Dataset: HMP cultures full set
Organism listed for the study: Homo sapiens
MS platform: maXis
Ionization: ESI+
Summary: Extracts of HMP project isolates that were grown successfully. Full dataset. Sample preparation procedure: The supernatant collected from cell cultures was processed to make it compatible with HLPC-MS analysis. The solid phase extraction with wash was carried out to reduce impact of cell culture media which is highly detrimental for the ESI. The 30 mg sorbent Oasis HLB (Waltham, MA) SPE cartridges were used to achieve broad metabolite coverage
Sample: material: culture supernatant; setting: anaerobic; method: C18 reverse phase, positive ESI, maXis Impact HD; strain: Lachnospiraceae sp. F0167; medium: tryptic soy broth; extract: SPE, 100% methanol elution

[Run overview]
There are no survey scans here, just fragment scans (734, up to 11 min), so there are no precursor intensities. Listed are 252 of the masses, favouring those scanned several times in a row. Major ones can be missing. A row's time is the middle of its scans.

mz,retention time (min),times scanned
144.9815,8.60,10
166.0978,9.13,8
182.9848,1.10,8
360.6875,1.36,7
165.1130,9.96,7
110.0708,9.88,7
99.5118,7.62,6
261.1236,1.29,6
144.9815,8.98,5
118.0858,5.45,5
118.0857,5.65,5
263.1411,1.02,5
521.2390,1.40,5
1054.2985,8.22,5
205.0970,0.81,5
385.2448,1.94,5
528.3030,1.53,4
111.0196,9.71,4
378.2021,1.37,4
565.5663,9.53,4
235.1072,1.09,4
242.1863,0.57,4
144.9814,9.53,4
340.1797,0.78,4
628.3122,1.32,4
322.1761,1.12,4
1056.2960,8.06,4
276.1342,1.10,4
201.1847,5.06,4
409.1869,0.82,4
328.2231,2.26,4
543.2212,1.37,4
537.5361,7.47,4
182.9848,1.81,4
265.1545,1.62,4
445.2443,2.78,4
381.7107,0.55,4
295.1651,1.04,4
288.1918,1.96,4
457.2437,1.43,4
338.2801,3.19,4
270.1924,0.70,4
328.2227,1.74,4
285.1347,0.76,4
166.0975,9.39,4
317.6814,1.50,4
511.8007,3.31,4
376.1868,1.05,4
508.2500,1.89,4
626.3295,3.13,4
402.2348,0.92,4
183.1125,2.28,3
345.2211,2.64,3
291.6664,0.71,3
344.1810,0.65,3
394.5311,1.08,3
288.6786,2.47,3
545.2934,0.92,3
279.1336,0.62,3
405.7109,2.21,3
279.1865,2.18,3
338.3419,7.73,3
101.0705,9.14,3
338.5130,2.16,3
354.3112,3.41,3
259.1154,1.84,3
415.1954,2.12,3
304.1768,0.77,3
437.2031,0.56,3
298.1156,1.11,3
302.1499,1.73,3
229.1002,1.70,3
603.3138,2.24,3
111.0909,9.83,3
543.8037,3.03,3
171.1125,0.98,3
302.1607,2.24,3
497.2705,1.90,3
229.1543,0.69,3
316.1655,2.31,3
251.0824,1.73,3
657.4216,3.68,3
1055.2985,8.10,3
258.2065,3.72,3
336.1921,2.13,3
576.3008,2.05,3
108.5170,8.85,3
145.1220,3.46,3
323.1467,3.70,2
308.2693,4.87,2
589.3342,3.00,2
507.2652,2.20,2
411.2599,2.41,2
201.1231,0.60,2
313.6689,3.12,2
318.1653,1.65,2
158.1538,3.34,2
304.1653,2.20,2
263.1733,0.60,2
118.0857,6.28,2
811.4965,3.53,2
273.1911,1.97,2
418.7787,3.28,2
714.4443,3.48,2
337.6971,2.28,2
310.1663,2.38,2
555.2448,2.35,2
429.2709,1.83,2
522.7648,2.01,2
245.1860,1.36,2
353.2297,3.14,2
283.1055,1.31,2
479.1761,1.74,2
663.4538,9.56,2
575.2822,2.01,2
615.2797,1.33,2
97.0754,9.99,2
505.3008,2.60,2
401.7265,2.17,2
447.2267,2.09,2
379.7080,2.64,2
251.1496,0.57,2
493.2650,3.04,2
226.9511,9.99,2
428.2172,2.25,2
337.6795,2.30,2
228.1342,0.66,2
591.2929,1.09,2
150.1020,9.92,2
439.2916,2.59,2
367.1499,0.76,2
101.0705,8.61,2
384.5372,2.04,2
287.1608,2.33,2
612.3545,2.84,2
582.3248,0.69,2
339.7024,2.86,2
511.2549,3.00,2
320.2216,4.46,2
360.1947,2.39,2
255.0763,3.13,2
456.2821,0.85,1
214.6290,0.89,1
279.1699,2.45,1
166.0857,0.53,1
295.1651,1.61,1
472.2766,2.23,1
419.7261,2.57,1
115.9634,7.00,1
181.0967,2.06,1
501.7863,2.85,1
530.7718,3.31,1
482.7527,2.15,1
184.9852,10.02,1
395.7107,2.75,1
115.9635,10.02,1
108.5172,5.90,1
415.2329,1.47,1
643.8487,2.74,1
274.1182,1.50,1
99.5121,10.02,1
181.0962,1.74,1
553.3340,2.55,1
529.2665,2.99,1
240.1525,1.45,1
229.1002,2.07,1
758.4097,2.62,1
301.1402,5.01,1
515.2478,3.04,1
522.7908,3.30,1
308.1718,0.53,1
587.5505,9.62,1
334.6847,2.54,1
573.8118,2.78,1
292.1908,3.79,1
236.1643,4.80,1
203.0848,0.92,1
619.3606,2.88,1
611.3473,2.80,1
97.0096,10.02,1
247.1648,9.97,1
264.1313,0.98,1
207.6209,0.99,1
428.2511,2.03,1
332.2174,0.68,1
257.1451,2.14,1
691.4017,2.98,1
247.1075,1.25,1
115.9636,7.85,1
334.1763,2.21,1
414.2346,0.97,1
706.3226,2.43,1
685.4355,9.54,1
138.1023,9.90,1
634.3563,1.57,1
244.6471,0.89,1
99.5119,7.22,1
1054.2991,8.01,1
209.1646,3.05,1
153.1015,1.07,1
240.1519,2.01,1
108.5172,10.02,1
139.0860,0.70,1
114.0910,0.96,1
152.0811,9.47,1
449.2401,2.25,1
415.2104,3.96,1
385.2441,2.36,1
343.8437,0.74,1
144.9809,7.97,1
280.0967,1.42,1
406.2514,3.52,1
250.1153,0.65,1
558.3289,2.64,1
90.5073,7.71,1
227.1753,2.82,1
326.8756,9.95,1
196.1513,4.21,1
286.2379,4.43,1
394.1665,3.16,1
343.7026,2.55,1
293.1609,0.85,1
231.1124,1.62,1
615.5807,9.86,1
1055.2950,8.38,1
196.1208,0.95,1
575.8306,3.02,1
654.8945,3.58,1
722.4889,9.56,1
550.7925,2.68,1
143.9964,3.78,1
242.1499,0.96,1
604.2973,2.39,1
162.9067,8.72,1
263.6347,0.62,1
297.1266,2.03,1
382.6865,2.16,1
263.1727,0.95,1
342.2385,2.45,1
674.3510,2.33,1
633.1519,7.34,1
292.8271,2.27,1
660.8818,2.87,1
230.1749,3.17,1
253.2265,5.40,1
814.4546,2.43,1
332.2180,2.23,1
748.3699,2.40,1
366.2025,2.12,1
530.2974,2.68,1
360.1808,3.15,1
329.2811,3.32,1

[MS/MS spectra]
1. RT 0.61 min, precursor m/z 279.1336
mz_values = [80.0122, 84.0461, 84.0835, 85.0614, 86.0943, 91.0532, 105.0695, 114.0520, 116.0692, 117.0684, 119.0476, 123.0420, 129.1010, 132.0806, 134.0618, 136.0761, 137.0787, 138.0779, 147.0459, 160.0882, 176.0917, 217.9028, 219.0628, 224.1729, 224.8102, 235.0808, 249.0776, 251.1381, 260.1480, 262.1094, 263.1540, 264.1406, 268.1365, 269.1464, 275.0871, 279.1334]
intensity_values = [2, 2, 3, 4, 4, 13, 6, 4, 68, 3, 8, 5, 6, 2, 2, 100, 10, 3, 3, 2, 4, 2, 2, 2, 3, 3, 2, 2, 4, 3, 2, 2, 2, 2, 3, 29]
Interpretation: Tentative: tyrosyl-proline (C14H18N2O4, [M+H]+), NC(Cc1ccc(O)cc1)C(=O)N1CCCC1C(=O)O, or a close isomer. (Organic acids and derivatives / Carboxylic acids and derivatives).
Annotated peaks: 91.0532 = C7H7+; 116.0692 = C5H10NO2+; 117.0684 = C9H9+; 119.0476 = C8H7O+; 136.0761 = C8H10NO+; 279.1334 = precursor

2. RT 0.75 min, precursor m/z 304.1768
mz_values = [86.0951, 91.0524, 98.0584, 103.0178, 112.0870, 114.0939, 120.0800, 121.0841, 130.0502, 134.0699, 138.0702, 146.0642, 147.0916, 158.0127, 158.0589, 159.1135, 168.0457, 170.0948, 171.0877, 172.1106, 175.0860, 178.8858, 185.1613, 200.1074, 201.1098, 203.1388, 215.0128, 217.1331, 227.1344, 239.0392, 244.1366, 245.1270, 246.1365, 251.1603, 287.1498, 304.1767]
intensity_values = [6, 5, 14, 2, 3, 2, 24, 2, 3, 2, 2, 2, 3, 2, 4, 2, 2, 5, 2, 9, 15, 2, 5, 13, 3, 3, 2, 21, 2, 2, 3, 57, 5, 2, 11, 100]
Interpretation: Likely N=C(N)NCCCC1NC(=O)C(Cc2ccccc2)NC1=O or a close isomer (C15H21N5O2, [M+H]+). Estimated probability 0.76. Class: Carboxylic acids and derivatives.
Annotated peaks: 86.0951 = C5H12N+; 112.0870 = C5H10N3+; 120.0800 = C8H10N+; 147.0916 = C9H11N2+; 158.0589 = C10H8NO+; 159.1135 = C7H15N2O2+; 170.0948 = C12H12N+; 172.1106 = C12H14N+; 175.0860 = C10H11N2O+; 200.1074 = C13H14NO+; 217.1331 = C13H17N2O+ (loss of C2H5N3O); 245.1270 = C14H17N2O2+ (loss of CH5N3); 287.1498 = C15H19N4O2+ (loss of NH3); 304.1767 = precursor

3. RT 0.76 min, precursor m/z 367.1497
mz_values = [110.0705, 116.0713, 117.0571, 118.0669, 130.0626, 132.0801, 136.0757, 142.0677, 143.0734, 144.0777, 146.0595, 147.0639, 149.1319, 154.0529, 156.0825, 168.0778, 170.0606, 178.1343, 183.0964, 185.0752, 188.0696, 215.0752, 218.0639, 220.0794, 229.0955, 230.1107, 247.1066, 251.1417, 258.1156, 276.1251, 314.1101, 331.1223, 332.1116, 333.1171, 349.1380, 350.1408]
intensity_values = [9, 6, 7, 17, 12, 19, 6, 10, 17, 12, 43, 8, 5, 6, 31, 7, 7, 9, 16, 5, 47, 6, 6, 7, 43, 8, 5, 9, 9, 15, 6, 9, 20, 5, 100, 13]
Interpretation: Likely 1-beta-D-Glucopyranosyl-L-tryptophan, NC(Cc1cn(C2OC(CO)C(O)C(O)C2O)c2ccccc12)C(=O)O or a close isomer (C17H22N2O7, [M+H]+). Estimated probability 0.72.
Chance of each structure for C17H22N2O7 [M+H]+: 1-beta-D-Glucopyranosyl-L-tryptophan, NC(Cc1cn(C2OC(CO)C(O)C(O)C2O)c2ccccc12)C(=O)O: 0.18; Tryptophan 2-C-mannoside, NC(Cc1c(C2OC(CO)C(O)C(O)C2O)[nH]c2ccccc12)C(=O)O: 0.11; none of these: 0.71
Annotated peaks: 116.0713 = C5H10NO2+; 132.0801 = C9H10N+; 136.0757 = C8H10NO+; 143.0734 = C10H9N+•; 146.0595 = C9H8NO+; 149.1319 = C11H17+; 170.0606 = C11H8NO+; 183.0964 = C5H15N2O5+; 185.0752 = C4H13N2O6+; 188.0696 = C11H10NO2+; 218.0639 = C8H12NO6+; 220.0794 = C8H14NO6+; 229.0955 = C13H13N2O2+; 247.1066 = C13H15N2O3+; 332.1116 = C17H18NO6+ (loss of H2O + NH3); 349.1380 = C17H21N2O6+ (loss of H2O)

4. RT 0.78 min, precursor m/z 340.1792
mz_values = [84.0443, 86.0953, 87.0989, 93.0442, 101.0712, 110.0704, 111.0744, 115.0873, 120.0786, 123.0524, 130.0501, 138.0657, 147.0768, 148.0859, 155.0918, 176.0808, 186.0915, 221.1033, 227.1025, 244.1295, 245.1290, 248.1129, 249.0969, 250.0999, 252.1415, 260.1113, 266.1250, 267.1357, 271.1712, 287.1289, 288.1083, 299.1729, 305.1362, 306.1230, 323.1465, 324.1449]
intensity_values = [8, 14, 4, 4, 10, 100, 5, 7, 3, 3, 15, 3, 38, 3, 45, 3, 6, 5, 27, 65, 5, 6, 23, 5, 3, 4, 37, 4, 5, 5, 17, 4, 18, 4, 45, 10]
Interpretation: Tentatively Alogliptin, Cn1c(=O)cc(N2CCCC(N)C2)n(Cc2ccccc2C#N)c1=O or a related isomer (C18H21N5O2, [M+H]+). A better scan would help confirm this. Estimated probability 0.67.
Chance of each structure for C18H21N5O2 [M+H]+: Alogliptin, Cn1c(=O)cc(N2CCCC(N)C2)n(Cc2ccccc2C#N)c1=O: 0.38; none of these: 0.62
Annotated peaks: 84.0443 = C4H6NO+; 86.0953 = C5H12N+; 101.0712 = C4H9N2O+; 110.0704 = C5H8N3+; 115.0873 = C5H11N2O+; 155.0918 = C6H11N4O+; 186.0915 = C12H12NO+; 221.1033 = C10H13N4O2+; 244.1295 = C13H16N4O+•; 245.1290 = C14H17N2O2+ (loss of C4H5N3); 248.1129 = C11H14N5O2+ (loss of C7H8); 287.1289 = C18H15N4+ (loss of 2 H2O + NH3); 324.1449 = C17H18N5O2+ (loss of CH4)

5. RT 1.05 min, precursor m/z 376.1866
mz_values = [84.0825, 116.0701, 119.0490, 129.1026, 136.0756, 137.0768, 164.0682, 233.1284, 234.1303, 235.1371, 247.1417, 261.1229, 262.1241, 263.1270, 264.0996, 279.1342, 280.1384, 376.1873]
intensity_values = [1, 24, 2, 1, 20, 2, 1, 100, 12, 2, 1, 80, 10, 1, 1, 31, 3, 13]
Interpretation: Likely Pro-Tyr-Pro, O=C(NC(Cc1ccc(O)cc1)C(=O)N1CCCC1C(=O)O)C1CCCN1 or a close isomer (C19H25N3O5, [M+H]+). Estimated probability 0.74.
Annotated peaks: 116.0701 = C5H10NO2+; 136.0756 = C8H10NO+; 233.1284 = C13H17N2O2+; 261.1229 = C14H17N2O3+; 279.1342 = C14H19N2O4+ (loss of C5H7NO); 376.1873 = precursor

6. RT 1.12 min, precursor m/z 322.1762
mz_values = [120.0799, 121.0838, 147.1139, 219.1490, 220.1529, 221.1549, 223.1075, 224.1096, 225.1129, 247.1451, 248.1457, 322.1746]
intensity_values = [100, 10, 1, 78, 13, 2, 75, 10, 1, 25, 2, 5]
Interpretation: Likely Val-Phe-Gly, CC(C)C(N)C(=O)NC(Cc1ccccc1)C(=O)NCC(=O)O or a close isomer (C16H23N3O4, [M+H]+). Estimated probability 0.79. Class: Polypeptides.
Annotated peaks: 120.0799 = C8H10N+; 219.1490 = C13H19N2O+; 223.1075 = C11H15N2O3+ (loss of C5H9NO); 247.1451 = C14H19N2O2+ (loss of C2H5NO2); 322.1746 = precursor

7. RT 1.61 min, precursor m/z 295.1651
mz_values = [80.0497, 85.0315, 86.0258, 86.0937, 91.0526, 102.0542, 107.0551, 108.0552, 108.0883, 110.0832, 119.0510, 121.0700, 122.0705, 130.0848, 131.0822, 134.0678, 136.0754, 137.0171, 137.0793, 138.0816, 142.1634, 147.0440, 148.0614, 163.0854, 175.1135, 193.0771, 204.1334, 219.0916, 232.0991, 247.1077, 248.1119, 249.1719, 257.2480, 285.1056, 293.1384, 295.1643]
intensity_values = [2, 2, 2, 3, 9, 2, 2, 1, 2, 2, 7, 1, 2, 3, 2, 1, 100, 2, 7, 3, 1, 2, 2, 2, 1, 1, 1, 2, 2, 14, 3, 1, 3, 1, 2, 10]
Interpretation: [M+H]+ of C15H22N2O4. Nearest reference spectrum H-Tyr-Leu-OH, CC(C)CC(NC(=O)C(N)Cc1ccc(O)cc1)C(=O)O; the fit is partial, so an isomer is as likely. Ambiguous: H-Tyr-Ile-OH (CCC(C)C(NC(=O)C(N)Cc1ccc(O)cc1)C(=O)O) fits too. Belongs to Organic acids and derivatives > Carboxylic acids and derivatives.
Annotated peaks: 130.0848 = C6H12NO2+; 136.0754 = C8H10NO+; 147.0440 = C9H7O2+; 295.1643 = precursor

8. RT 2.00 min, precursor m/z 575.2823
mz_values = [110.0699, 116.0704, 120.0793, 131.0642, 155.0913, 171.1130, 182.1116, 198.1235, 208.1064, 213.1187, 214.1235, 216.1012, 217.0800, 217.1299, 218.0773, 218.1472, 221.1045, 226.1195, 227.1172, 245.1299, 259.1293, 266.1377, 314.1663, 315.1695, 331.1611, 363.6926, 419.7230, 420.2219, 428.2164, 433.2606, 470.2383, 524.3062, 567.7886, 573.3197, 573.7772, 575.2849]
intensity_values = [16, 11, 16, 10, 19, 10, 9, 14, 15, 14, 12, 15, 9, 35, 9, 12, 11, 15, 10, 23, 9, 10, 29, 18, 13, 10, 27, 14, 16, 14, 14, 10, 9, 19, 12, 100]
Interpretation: Tentatively NC(=O)CCC(NC(=O)C1CCCN1C(=O)C1CCCN1C(=O)C(N)Cc1ccccc1)C(=O)NC(CO)C(=O)O or a related isomer (C27H38N6O8, [M+H]+). Estimated probability 0.67. Class: Polypeptides. A better scan would help confirm this.
Annotated peaks: 110.0699 = C5H8N3+; 116.0704 = C5H10NO2+; 120.0793 = C8H10N+; 155.0913 = C6H11N4O+; 171.1130 = C8H15N2O2+; 198.1235 = C9H16N3O2+; 213.1187 = C5H17N4O5+; 214.1235 = C14H16NO+; 216.1012 = C13H14NO2+; 217.1299 = C8H17N4O3+; 218.0773 = C7H12N3O5+; 221.1045 = C12H15NO3+•; 227.1172 = C14H15N2O+; 245.1299 = C19H17+; 315.1695 = C18H23N2O3+; 331.1611 = C13H23N4O6+; 420.2219 = C20H30N5O5+; 428.2164 = C23H30N3O5+; 470.2383 = C24H32N5O5+; 575.2849 = precursor

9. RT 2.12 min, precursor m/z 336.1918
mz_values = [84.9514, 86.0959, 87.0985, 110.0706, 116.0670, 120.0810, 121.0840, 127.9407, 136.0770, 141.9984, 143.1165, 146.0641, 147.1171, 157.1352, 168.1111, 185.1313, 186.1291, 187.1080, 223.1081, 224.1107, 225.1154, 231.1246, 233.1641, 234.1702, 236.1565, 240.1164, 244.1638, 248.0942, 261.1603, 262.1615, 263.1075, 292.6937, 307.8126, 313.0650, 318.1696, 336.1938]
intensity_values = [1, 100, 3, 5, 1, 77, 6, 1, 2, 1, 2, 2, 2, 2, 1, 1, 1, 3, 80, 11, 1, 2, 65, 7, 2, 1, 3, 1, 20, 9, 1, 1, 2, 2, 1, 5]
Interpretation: Tentatively Leu-Phe-Gly, CC(C)CC(N)C(=O)NC(Cc1ccccc1)C(=O)NCC(=O)O or a related isomer (C17H25N3O4, [M+H]+). Estimated probability 0.52. Class: Polypeptides.
Chance of each structure for C17H25N3O4 [M+H]+: Leu-Phe-Gly, CC(C)CC(N)C(=O)NC(Cc1ccccc1)C(=O)NCC(=O)O: 0.38; Ile-Phe-Gly, CCC(C)C(N)C(=O)NC(Cc1ccccc1)C(=O)NCC(=O)O: 0.07; none of these: 0.55
Annotated peaks: 86.0959 = C5H12N+; 110.0706 = C5H8N3+; 120.0810 = C8H10N+; 223.1081 = C11H15N2O3+; 233.1641 = C14H21N2O+; 261.1603 = C15H21N2O2+ (loss of C2H5NO2); 336.1938 = precursor

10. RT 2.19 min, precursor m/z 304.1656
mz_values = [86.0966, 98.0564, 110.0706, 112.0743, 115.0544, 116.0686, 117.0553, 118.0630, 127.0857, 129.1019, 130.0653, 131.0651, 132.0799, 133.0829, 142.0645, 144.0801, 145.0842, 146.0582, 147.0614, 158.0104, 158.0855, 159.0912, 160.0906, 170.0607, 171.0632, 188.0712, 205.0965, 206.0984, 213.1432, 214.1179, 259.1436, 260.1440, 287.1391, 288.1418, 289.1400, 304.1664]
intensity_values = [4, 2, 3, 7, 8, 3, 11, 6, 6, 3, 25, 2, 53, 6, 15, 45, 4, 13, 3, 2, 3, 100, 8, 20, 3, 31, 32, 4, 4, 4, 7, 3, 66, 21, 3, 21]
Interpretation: Tentatively tryptophylvaline, CC(C)C(NC(=O)C(N)Cc1c[nH]c2ccccc12)C(=O)O or a related isomer (C16H21N3O3, [M+H]+). Estimated probability 0.57. Class: Carboxylic acids and derivatives.
Annotated peaks: 86.0966 = C5H12N+; 112.0743 = C6H10NO+; 115.0544 = C9H7+; 117.0553 = C5H9O3+; 127.0857 = C6H11N2O+; 130.0653 = C9H8N+; 132.0799 = C9H10N+; 142.0645 = C10H8N+; 144.0801 = C10H10N+; 159.0912 = C10H11N2+; 170.0607 = C11H8NO+; 188.0712 = C11H10NO2+; 205.0965 = C11H13N2O2+ (loss of C5H9NO); 259.1436 = C15H19N2O2+ (loss of CH3NO); 287.1391 = C16H19N2O3+ (loss of NH3); 304.1664 = precursor

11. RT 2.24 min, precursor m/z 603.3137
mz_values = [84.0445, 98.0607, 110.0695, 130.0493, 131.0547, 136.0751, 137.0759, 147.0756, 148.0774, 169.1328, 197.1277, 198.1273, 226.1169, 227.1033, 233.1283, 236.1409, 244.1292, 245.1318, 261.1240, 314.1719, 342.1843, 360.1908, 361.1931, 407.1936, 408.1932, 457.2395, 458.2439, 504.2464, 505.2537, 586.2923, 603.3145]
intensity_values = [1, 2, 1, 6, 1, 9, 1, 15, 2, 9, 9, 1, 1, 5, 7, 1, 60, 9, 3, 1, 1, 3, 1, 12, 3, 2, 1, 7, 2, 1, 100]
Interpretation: Likely CC(C)C(N)C(=O)N1CCCC1C(=O)NC(Cc1ccc(O)cc1)C(=O)N1CCCC1C(=O)NC(CCC(N)=O)C(=O)O or a close isomer (C29H42N6O8, [M+H]+). Estimated probability 0.77. Class: Polypeptides.
Annotated peaks: 130.0493 = C5H8NO3+; 136.0751 = C8H10NO+; 147.0756 = C5H11N2O3+; 169.1328 = C9H17N2O+; 197.1277 = C10H17N2O2+; 233.1283 = C13H17N2O2+; 244.1292 = C10H18N3O4+; 261.1240 = C14H17N2O3+; 360.1908 = C19H26N3O4+; 603.3145 = precursor

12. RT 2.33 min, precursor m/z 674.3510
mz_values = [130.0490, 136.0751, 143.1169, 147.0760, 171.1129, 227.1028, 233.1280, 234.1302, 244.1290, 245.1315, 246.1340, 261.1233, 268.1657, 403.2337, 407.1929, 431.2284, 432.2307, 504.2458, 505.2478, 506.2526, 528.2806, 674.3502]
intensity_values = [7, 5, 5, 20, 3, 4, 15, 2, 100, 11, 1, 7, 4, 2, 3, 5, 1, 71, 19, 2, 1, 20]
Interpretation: Tentatively CC(N)C(=O)NC(C(=O)N1CCCC1C(=O)NC(Cc1ccc(O)cc1)C(=O)N1CCCC1C(=O)NC(CCC(N)=O)C(=O)O)C(C)C or a related isomer (C32H47N7O9, [M+H]+). Estimated probability 0.51.
Annotated peaks: 130.0490 = C5H8NO3+; 136.0751 = C8H10NO+; 143.1169 = C7H15N2O+; 147.0760 = C5H11N2O3+; 233.1280 = C13H17N2O2+; 261.1233 = C14H17N2O3+; 268.1657 = C13H22N3O3+; 674.3502 = precursor

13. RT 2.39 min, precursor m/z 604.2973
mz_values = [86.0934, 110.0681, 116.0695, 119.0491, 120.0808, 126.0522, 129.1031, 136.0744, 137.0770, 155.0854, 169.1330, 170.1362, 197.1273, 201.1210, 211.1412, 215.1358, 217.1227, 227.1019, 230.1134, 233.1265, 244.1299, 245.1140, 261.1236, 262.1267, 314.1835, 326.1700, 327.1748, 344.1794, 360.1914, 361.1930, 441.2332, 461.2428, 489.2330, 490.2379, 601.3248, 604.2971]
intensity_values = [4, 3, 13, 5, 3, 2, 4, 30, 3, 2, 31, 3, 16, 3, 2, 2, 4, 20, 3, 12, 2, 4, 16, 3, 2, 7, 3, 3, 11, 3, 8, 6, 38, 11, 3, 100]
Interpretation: Likely beta-casochemotide-1, CC(C)C(NC(=O)C1CCCN1C(=O)C(N)Cc1ccc(O)cc1)C(=O)NC(CCC(=O)O)C(=O)N1CCCC1C(=O)O or a close isomer (C29H41N5O9, [M+H]+). Estimated probability 0.76.
Annotated peaks: 116.0695 = C5H10NO2+; 119.0491 = C8H7O+; 120.0808 = C8H10N+; 136.0744 = C8H10NO+; 155.0854 = C12H11+; 169.1330 = C9H17N2O+; 197.1273 = C10H17N2O2+; 217.1227 = C14H17O2+; 227.1019 = C10H15N2O4+; 230.1134 = C9H16N3O4+; 245.1140 = C10H17N2O5+; 261.1236 = C14H17N2O3+; 326.1700 = C15H24N3O5+; 344.1794 = C15H26N3O6+; 360.1914 = C19H26N3O4+; 441.2332 = C20H33N4O7+; 461.2428 = C28H33N2O4+; 489.2330 = C24H33N4O7+; 604.2971 = precursor

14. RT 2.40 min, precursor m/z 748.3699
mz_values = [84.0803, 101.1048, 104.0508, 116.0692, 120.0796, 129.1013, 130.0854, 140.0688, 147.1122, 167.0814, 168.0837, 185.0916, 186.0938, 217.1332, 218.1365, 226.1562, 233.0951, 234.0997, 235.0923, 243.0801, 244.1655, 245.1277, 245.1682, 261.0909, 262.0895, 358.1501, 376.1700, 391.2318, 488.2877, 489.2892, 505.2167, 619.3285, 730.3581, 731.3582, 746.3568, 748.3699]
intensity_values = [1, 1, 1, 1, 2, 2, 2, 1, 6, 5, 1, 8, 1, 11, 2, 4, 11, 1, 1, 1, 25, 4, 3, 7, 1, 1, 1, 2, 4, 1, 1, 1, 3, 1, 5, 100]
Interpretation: Likely CSCCC(NC(=O)C(N)CCC(=O)O)C(=O)N1CCCC1C(=O)NC(Cc1ccccc1)C(=O)N1CCCC1C(=O)NC(CCCCN)C(=O)O or a close isomer (C35H53N7O9S, [M+H]+). Estimated probability 0.75. Class: Polypeptides.
Annotated peaks: 84.0803 = C5H10N+; 120.0796 = C8H10N+; 129.1013 = C6H13N2O+; 130.0854 = C6H12NO2+; 147.1122 = C6H15N2O2+; 167.0814 = C8H11N2O2+; 185.0916 = C8H13N2O3+; 217.1332 = C13H17N2O+; 244.1655 = C11H22N3O3+; 245.1277 = C14H17N2O2+; 730.3581 = C35H52N7O8S+ (loss of H2O); 748.3699 = precursor

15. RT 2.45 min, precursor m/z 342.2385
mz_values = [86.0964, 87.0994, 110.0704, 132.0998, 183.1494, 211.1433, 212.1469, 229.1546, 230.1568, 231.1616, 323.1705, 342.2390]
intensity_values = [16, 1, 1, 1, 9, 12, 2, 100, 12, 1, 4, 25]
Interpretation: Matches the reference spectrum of diprotin A. Formula C17H31N3O4, ion [M+H]+, structure CCC(C)C(N)C(=O)N1CCCC1C(=O)NC(C(=O)O)C(C)CC. No standard was run, so an isomer is possible. Class: Carboxylic acids and derivatives.
Annotated peaks: 86.0964 = C5H12N+; 183.1494 = C10H19N2O+; 211.1433 = C11H19N2O2+; 229.1546 = C11H21N2O3+; 342.2390 = precursor

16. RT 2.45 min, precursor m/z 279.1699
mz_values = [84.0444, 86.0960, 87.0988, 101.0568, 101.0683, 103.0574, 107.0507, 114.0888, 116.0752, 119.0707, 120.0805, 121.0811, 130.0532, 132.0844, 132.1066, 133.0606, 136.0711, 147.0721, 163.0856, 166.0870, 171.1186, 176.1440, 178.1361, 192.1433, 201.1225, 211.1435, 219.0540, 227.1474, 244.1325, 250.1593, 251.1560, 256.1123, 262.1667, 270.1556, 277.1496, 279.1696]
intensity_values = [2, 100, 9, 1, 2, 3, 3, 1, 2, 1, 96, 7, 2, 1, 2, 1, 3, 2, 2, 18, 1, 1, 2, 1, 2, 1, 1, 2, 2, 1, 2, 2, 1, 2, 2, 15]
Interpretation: Tentatively H-Phe-Leu-OH, CC(C)CC(NC(=O)C(N)Cc1ccccc1)C(=O)O or a related isomer (C15H22N2O3, [M+H]+). Estimated probability 0.53.
Annotated peaks: 86.0960 = C5H12N+; 120.0805 = C8H10N+; 166.0870 = C9H12NO2+; 279.1696 = precursor

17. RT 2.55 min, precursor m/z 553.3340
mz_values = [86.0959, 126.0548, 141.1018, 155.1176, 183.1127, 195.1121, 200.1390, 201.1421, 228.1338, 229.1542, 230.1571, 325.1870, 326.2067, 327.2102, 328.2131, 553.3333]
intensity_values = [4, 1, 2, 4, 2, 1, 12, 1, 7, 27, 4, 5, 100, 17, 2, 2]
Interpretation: Tentatively CCC(C)C(NC(=O)C(N)CC(N)=O)C(=O)N1CCCC1C(=O)N1CCCC1C(=O)NC(CC(C)C)C(=O)O or a related isomer (C26H44N6O7, [M+H]+). Estimated probability 0.52. Class: Polypeptides.
Annotated peaks: 86.0959 = C5H12N+; 200.1390 = C9H18N3O2+; 228.1338 = C10H18N3O3+; 229.1542 = C11H21N2O3+; 325.1870 = C15H25N4O4+; 326.2067 = C16H28N3O4+; 553.3333 = precursor

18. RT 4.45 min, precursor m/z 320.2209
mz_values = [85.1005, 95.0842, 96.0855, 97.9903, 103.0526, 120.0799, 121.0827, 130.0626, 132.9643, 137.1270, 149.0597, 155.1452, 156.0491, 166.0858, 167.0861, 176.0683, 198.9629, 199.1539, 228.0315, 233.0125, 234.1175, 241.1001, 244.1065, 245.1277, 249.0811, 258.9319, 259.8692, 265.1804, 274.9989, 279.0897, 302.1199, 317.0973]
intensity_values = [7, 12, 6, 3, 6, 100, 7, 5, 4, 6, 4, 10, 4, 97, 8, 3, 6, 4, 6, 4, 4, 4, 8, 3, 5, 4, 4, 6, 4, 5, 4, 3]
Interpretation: Likely Phe-C10:0, CCCCCCCCCC(=O)NC(Cc1ccccc1)C(=O)O (C19H29NO3, [M+H]+). Estimated probability 0.74. Class: Carboxylic acids and derivatives.
Chance of each structure for C19H29NO3 [M+H]+: Phe-C10:0, CCCCCCCCCC(=O)NC(Cc1ccccc1)C(=O)O: 0.74; none of these: 0.26
Annotated peaks: 85.1005 = C6H13+; 95.0842 = C7H11+; 120.0799 = C8H10N+ phenylalanine immonium; 166.0858 = C9H12NO2+ (*NC(Cc1ccccc1)C(=O)O); 265.1804 = C16H25O3+ (loss of C3H5N)

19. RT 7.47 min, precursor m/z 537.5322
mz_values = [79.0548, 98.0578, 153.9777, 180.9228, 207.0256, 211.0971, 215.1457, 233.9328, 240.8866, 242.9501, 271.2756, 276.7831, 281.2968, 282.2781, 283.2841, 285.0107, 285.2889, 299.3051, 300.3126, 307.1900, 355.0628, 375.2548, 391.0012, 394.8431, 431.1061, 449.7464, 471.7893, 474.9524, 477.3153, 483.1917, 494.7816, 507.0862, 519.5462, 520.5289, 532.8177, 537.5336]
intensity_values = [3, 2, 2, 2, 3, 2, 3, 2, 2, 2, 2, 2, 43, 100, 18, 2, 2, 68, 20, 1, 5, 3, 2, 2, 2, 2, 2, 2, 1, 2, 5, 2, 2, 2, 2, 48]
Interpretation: Tentatively N-[2-(hexadecanoylamino)ethyl]hexadecanamide, CCCCCCCCCCCCCCCC(=O)NCCNC(=O)CCCCCCCCCCCCCCC or a related isomer (C34H68N2O2, [M+H]+). Estimated probability 0.65. Class: Fatty Acyls.
Annotated peaks: 282.2781 = C18H36NO+; 299.3051 = C18H39N2O+; 537.5336 = precursor

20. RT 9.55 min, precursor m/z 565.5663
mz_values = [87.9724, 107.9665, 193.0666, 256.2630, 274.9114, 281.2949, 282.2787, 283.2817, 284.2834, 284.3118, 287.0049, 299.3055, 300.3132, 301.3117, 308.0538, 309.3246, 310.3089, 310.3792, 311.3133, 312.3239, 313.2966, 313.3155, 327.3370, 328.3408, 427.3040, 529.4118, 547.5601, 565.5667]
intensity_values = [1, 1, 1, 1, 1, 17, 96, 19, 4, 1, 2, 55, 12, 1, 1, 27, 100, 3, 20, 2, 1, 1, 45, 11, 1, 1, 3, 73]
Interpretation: Likely N-[2-(hexadecanoylamino)ethyl]octadecanamide, CCCCCCCCCCCCCCCCCC(=O)NCCNC(=O)CCCCCCCCCCCCCCC or a close isomer (C36H72N2O2, [M+H]+). Estimated probability 0.73. Class: Fatty Acyls.
Annotated peaks: 281.2949 = C18H37N2+; 282.2787 = C18H36NO+; 299.3055 = C18H39N2O+; 309.3246 = C20H41N2+; 310.3089 = C20H40NO+; 327.3370 = C20H43N2O+; 565.5667 = precursor

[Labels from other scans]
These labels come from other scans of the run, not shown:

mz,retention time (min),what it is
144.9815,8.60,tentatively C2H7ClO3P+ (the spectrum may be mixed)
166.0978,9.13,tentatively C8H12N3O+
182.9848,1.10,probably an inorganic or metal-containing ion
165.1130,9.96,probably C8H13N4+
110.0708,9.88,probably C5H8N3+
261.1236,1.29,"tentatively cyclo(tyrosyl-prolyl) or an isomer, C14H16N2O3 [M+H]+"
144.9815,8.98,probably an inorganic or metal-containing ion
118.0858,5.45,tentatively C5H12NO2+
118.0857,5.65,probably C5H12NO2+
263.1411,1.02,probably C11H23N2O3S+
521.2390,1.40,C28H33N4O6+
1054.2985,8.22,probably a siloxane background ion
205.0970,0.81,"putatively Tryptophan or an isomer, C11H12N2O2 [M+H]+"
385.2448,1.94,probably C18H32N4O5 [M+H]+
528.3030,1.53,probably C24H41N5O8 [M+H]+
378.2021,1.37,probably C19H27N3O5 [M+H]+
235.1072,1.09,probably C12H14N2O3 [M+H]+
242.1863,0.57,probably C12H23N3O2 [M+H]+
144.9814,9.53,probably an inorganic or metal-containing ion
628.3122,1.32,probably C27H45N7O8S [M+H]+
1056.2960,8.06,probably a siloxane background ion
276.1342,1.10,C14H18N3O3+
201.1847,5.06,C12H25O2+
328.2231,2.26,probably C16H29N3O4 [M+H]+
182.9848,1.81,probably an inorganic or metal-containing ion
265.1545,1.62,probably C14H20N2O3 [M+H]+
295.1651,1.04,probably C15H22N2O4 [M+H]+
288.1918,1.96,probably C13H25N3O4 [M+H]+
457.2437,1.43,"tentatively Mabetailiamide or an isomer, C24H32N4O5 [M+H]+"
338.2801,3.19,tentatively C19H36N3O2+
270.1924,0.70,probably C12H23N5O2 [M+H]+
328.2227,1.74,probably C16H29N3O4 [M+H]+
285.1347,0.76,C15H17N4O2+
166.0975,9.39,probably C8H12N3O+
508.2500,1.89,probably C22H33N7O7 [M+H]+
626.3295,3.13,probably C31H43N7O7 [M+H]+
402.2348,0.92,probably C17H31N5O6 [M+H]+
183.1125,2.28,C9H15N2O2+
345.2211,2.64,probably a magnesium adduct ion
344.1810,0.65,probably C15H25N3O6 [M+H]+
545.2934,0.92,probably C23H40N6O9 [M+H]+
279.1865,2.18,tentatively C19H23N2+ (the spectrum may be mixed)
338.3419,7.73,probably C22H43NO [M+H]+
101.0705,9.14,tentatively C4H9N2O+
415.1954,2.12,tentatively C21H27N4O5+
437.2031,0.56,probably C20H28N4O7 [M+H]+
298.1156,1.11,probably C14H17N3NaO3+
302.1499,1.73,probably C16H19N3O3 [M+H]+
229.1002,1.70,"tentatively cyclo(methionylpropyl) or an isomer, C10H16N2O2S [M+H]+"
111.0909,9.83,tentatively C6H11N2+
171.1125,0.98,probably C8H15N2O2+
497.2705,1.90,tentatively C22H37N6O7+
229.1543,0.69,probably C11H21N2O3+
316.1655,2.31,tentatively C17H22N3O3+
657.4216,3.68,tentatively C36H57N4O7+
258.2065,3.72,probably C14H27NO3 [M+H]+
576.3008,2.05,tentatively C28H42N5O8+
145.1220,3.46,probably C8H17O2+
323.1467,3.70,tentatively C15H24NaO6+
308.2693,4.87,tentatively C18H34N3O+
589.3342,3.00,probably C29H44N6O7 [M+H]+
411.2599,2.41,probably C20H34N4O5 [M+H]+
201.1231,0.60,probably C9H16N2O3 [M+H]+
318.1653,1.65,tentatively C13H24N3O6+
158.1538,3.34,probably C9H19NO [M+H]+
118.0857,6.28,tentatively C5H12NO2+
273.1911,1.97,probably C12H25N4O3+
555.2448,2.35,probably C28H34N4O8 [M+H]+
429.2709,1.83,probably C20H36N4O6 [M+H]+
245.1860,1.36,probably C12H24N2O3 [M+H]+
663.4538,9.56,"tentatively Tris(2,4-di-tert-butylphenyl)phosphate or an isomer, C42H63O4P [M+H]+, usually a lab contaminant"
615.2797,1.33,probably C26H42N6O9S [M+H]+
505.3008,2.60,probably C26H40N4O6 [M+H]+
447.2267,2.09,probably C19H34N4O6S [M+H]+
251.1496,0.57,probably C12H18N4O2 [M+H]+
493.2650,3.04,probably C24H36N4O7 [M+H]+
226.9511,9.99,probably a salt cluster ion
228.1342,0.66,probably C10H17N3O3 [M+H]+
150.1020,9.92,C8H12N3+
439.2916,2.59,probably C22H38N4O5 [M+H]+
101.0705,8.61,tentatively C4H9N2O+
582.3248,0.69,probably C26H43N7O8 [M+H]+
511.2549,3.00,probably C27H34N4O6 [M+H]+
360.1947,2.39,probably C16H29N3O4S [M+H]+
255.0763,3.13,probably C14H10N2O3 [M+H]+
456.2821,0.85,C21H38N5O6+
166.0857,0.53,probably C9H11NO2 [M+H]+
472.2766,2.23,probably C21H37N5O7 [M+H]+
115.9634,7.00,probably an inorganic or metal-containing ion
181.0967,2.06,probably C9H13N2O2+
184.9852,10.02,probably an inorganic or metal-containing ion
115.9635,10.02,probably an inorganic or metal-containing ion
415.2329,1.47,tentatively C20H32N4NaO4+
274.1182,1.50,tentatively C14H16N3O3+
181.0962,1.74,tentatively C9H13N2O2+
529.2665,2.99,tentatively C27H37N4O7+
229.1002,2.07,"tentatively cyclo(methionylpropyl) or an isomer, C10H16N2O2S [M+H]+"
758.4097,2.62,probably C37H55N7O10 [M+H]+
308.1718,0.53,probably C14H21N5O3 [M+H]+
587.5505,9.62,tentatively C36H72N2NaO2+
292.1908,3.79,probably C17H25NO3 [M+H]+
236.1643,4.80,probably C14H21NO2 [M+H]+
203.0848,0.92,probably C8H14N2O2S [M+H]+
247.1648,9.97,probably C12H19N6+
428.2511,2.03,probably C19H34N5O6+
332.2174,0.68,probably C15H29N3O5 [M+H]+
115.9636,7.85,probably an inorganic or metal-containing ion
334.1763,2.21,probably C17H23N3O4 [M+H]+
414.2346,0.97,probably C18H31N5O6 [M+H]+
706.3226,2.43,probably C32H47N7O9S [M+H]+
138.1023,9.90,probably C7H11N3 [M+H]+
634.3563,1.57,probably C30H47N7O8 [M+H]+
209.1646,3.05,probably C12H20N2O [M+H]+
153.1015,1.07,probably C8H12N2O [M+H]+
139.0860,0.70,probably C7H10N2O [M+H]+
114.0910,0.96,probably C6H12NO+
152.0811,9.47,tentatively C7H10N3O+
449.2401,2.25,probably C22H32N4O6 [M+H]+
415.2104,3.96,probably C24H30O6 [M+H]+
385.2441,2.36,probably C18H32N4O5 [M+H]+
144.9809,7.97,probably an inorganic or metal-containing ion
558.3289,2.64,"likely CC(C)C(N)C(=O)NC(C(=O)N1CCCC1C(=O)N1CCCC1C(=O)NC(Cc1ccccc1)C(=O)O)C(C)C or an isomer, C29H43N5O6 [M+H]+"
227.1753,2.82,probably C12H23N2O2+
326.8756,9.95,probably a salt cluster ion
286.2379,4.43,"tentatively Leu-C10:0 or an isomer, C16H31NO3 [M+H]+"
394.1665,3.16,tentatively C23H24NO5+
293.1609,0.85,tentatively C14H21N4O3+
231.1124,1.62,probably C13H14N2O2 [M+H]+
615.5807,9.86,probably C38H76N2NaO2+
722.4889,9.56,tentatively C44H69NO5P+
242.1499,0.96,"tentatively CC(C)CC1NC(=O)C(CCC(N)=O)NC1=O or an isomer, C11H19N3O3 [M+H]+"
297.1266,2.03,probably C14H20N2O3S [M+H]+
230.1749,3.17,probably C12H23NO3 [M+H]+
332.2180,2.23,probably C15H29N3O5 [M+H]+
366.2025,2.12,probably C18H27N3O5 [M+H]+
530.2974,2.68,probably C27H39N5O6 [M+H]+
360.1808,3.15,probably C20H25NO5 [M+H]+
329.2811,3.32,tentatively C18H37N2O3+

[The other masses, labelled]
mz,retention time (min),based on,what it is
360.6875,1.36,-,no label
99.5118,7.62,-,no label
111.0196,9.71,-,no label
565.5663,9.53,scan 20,"likely N-[2-(hexadecanoylamino)ethyl]octadecanamide or an isomer, C36H72N2O2 [M+H]+, usually a lab contaminant"
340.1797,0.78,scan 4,"tentatively Alogliptin or an isomer, C18H21N5O2 [M+H]+"
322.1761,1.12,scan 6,"likely Val-Phe-Gly or an isomer, C16H23N3O4 [M+H]+"
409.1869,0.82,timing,probably [2M+H]+ of the molecule that gives 205.0970 (putatively Tryptophan or an isomer)
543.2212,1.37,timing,probably [2M+Na]+ of the molecule that gives 261.1236 (tentatively cyclo(tyrosyl-prolyl) or an isomer)
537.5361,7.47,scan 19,"tentatively N-[2-(hexadecanoylamino)ethyl]hexadecanamide or an isomer, C34H68N2O2 [M+H]+, usually a lab contaminant"
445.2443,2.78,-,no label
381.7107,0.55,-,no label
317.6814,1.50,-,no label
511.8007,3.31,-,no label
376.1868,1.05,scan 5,"likely Pro-Tyr-Pro or an isomer, C19H25N3O5 [M+H]+"
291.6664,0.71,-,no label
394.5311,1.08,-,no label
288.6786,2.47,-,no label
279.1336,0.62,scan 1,"tentatively tyrosyl-proline or an isomer, C14H18N2O4 [M+H]+"
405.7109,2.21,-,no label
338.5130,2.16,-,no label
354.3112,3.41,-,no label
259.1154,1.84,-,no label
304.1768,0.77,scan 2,"likely N=C(N)NCCCC1NC(=O)C(Cc2ccccc2)NC1=O or an isomer, C15H21N5O2 [M+H]+"
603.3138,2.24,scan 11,"likely CC(C)C(N)C(=O)N1CCCC1C(=O)NC(Cc1ccc(O)cc1)C(=O)N1CCCC1C(=O)NC(CCC(N)=O)C(=O)O or an isomer, C29H42N6O8 [M+H]+"
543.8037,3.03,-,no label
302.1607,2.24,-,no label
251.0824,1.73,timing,probably [M+Na]+ of the molecule that gives 229.1002 (tentatively cyclo(methionylpropyl) or an isomer)
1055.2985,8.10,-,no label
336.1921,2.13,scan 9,"tentatively Leu-Phe-Gly or an isomer, C17H25N3O4 [M+H]+"
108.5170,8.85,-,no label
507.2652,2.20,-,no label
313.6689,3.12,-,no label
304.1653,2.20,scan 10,"tentatively tryptophylvaline or an isomer, C16H21N3O3 [M+H]+"
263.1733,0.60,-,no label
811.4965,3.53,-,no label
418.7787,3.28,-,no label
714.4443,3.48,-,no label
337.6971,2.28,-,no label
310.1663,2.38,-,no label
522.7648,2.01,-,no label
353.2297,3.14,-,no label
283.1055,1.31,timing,probably [M+Na]+ of the molecule that gives 261.1236 (tentatively cyclo(tyrosyl-prolyl) or an isomer)
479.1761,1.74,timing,probably [2M+Na]+ of the molecule that gives 229.1002 (tentatively cyclo(methionylpropyl) or an isomer)
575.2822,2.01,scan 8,"tentatively NC(=O)CCC(NC(=O)C1CCCN1C(=O)C1CCCN1C(=O)C(N)Cc1ccccc1)C(=O)NC(CO)C(=O)O or an isomer, C27H38N6O8 [M+H]+"
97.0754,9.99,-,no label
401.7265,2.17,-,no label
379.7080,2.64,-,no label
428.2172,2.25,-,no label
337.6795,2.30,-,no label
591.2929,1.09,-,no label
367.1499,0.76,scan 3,"likely 1-beta-D-Glucopyranosyl-L-tryptophan or an isomer, C17H22N2O7 [M+H]+"
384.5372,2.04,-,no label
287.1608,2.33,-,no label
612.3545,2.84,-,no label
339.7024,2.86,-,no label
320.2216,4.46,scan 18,"likely Phe-C10:0, C19H29NO3 [M+H]+"
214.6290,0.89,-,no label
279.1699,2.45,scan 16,"tentatively H-Phe-Leu-OH or an isomer, C15H22N2O3 [M+H]+"
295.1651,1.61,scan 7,"tentatively H-Tyr-Leu-OH or an isomer, C15H22N2O4 [M+H]+"
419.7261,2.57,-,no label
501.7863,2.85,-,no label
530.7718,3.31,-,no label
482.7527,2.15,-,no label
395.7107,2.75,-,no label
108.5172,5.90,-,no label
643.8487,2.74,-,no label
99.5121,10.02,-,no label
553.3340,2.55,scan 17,"tentatively CCC(C)C(NC(=O)C(N)CC(N)=O)C(=O)N1CCCC1C(=O)N1CCCC1C(=O)NC(CC(C)C)C(=O)O or an isomer, C26H44N6O7 [M+H]+"
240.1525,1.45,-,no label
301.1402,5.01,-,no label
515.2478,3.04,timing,probably [M+Na]+ of the molecule that gives 493.2650 (C24H36N4O7)
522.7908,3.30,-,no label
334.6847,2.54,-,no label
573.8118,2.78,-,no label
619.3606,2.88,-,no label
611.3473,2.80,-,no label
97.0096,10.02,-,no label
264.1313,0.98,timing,probably [M+Na]+ of the molecule that gives 242.1499 (tentatively CC(C)CC1NC(=O)C(CCC(N)=O)NC1=O or an isomer)
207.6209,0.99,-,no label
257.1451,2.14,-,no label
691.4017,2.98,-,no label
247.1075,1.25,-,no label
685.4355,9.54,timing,"probably [M+Na]+ of the molecule that gives 663.4538 (tentatively Tris(2,4-di-tert-butylphenyl)phosphate or an isomer), usually a lab contaminant"
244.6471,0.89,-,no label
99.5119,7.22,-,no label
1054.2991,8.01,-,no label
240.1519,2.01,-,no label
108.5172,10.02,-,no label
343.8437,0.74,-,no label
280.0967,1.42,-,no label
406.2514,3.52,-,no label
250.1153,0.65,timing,probably [M+Na]+ of the molecule that gives 228.1342 (C10H17N3O3)
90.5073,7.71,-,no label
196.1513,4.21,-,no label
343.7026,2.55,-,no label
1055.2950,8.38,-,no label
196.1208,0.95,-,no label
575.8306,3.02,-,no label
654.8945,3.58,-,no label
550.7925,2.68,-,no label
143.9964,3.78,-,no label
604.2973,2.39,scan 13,"likely beta-casochemotide-1 or an isomer, C29H41N5O9 [M+H]+"
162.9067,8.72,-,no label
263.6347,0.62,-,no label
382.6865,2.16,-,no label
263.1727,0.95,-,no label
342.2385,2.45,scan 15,"putatively diprotin A or an isomer, C17H31N3O4 [M+H]+"
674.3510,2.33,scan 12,"tentatively CC(N)C(=O)NC(C(=O)N1CCCC1C(=O)NC(Cc1ccc(O)cc1)C(=O)N1CCCC1C(=O)NC(CCC(N)=O)C(=O)O)C(C)C or an isomer, C32H47N7O9 [M+H]+"
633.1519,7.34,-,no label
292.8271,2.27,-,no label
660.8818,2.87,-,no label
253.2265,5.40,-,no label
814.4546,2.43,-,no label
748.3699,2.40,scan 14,"likely CSCCC(NC(=O)C(N)CCC(=O)O)C(=O)N1CCCC1C(=O)NC(Cc1ccccc1)C(=O)N1CCCC1C(=O)NC(CCCCN)C(=O)O or an isomer, C35H53N7O9S [M+H]+"

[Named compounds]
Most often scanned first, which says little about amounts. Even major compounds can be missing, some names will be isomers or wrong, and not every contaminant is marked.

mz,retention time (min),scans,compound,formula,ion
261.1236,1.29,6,tentatively cyclo(tyrosyl-prolyl) or an isomer,C14H16N2O3,[M+H]+
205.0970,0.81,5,putatively Tryptophan or an isomer,C11H12N2O2,[M+H]+
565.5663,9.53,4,"likely N-[2-(hexadecanoylamino)ethyl]octadecanamide or an isomer, usually a lab contaminant",C36H72N2O2,[M+H]+
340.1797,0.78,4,tentatively Alogliptin or an isomer,C18H21N5O2,[M+H]+
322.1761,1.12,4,likely Val-Phe-Gly or an isomer,C16H23N3O4,[M+H]+
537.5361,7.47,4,"tentatively N-[2-(hexadecanoylamino)ethyl]hexadecanamide or an isomer, usually a lab contaminant",C34H68N2O2,[M+H]+
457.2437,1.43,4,tentatively Mabetailiamide or an isomer,C24H32N4O5,[M+H]+
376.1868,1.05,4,likely Pro-Tyr-Pro or an isomer,C19H25N3O5,[M+H]+
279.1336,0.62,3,tentatively tyrosyl-proline or an isomer,C14H18N2O4,[M+H]+
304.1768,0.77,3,likely N=C(N)NCCCC1NC(=O)C(Cc2ccccc2)NC1=O or an isomer,C15H21N5O2,[M+H]+
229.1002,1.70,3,tentatively cyclo(methionylpropyl) or an isomer,C10H16N2O2S,[M+H]+
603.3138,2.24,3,likely CC(C)C(N)C(=O)N1CCCC1C(=O)NC(Cc1ccc(O)cc1)C(=O)N1CCCC1C(=O)NC(CCC(N)=O)C(=O)O or an isomer,C29H42N6O8,[M+H]+
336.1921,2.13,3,tentatively Leu-Phe-Gly or an isomer,C17H25N3O4,[M+H]+
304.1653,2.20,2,tentatively tryptophylvaline or an isomer,C16H21N3O3,[M+H]+
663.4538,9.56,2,"tentatively Tris(2,4-di-tert-butylphenyl)phosphate or an isomer, usually a lab contaminant",C42H63O4P,[M+H]+
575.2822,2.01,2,tentatively NC(=O)CCC(NC(=O)C1CCCN1C(=O)C1CCCN1C(=O)C(N)Cc1ccccc1)C(=O)NC(CO)C(=O)O or an isomer,C27H38N6O8,[M+H]+
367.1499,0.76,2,likely 1-beta-D-Glucopyranosyl-L-tryptophan or an isomer,C17H22N2O7,[M+H]+
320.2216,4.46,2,likely Phe-C10:0,C19H29NO3,[M+H]+
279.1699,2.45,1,tentatively H-Phe-Leu-OH or an isomer,C15H22N2O3,[M+H]+
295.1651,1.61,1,tentatively H-Tyr-Leu-OH or an isomer,C15H22N2O4,[M+H]+
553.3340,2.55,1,tentatively CCC(C)C(NC(=O)C(N)CC(N)=O)C(=O)N1CCCC1C(=O)N1CCCC1C(=O)NC(CC(C)C)C(=O)O or an isomer,C26H44N6O7,[M+H]+
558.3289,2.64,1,likely CC(C)C(N)C(=O)NC(C(=O)N1CCCC1C(=O)N1CCCC1C(=O)NC(Cc1ccccc1)C(=O)O)C(C)C or an isomer,C29H43N5O6,[M+H]+
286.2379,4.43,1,tentatively Leu-C10:0 or an isomer,C16H31NO3,[M+H]+
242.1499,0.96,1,tentatively CC(C)CC1NC(=O)C(CCC(N)=O)NC1=O or an isomer,C11H19N3O3,[M+H]+
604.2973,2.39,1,likely beta-casochemotide-1 or an isomer,C29H41N5O9,[M+H]+
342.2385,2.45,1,putatively diprotin A or an isomer,C17H31N3O4,[M+H]+
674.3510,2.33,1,tentatively CC(N)C(=O)NC(C(=O)N1CCCC1C(=O)NC(Cc1ccc(O)cc1)C(=O)N1CCCC1C(=O)NC(CCC(N)=O)C(=O)O)C(C)C or an isomer,C32H47N7O9,[M+H]+
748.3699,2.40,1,likely CSCCC(NC(=O)C(N)CCC(=O)O)C(=O)N1CCCC1C(=O)NC(Cc1ccccc1)C(=O)N1CCCC1C(=O)NC(CCCCN)C(=O)O or an isomer,C35H53N7O9S,[M+H]+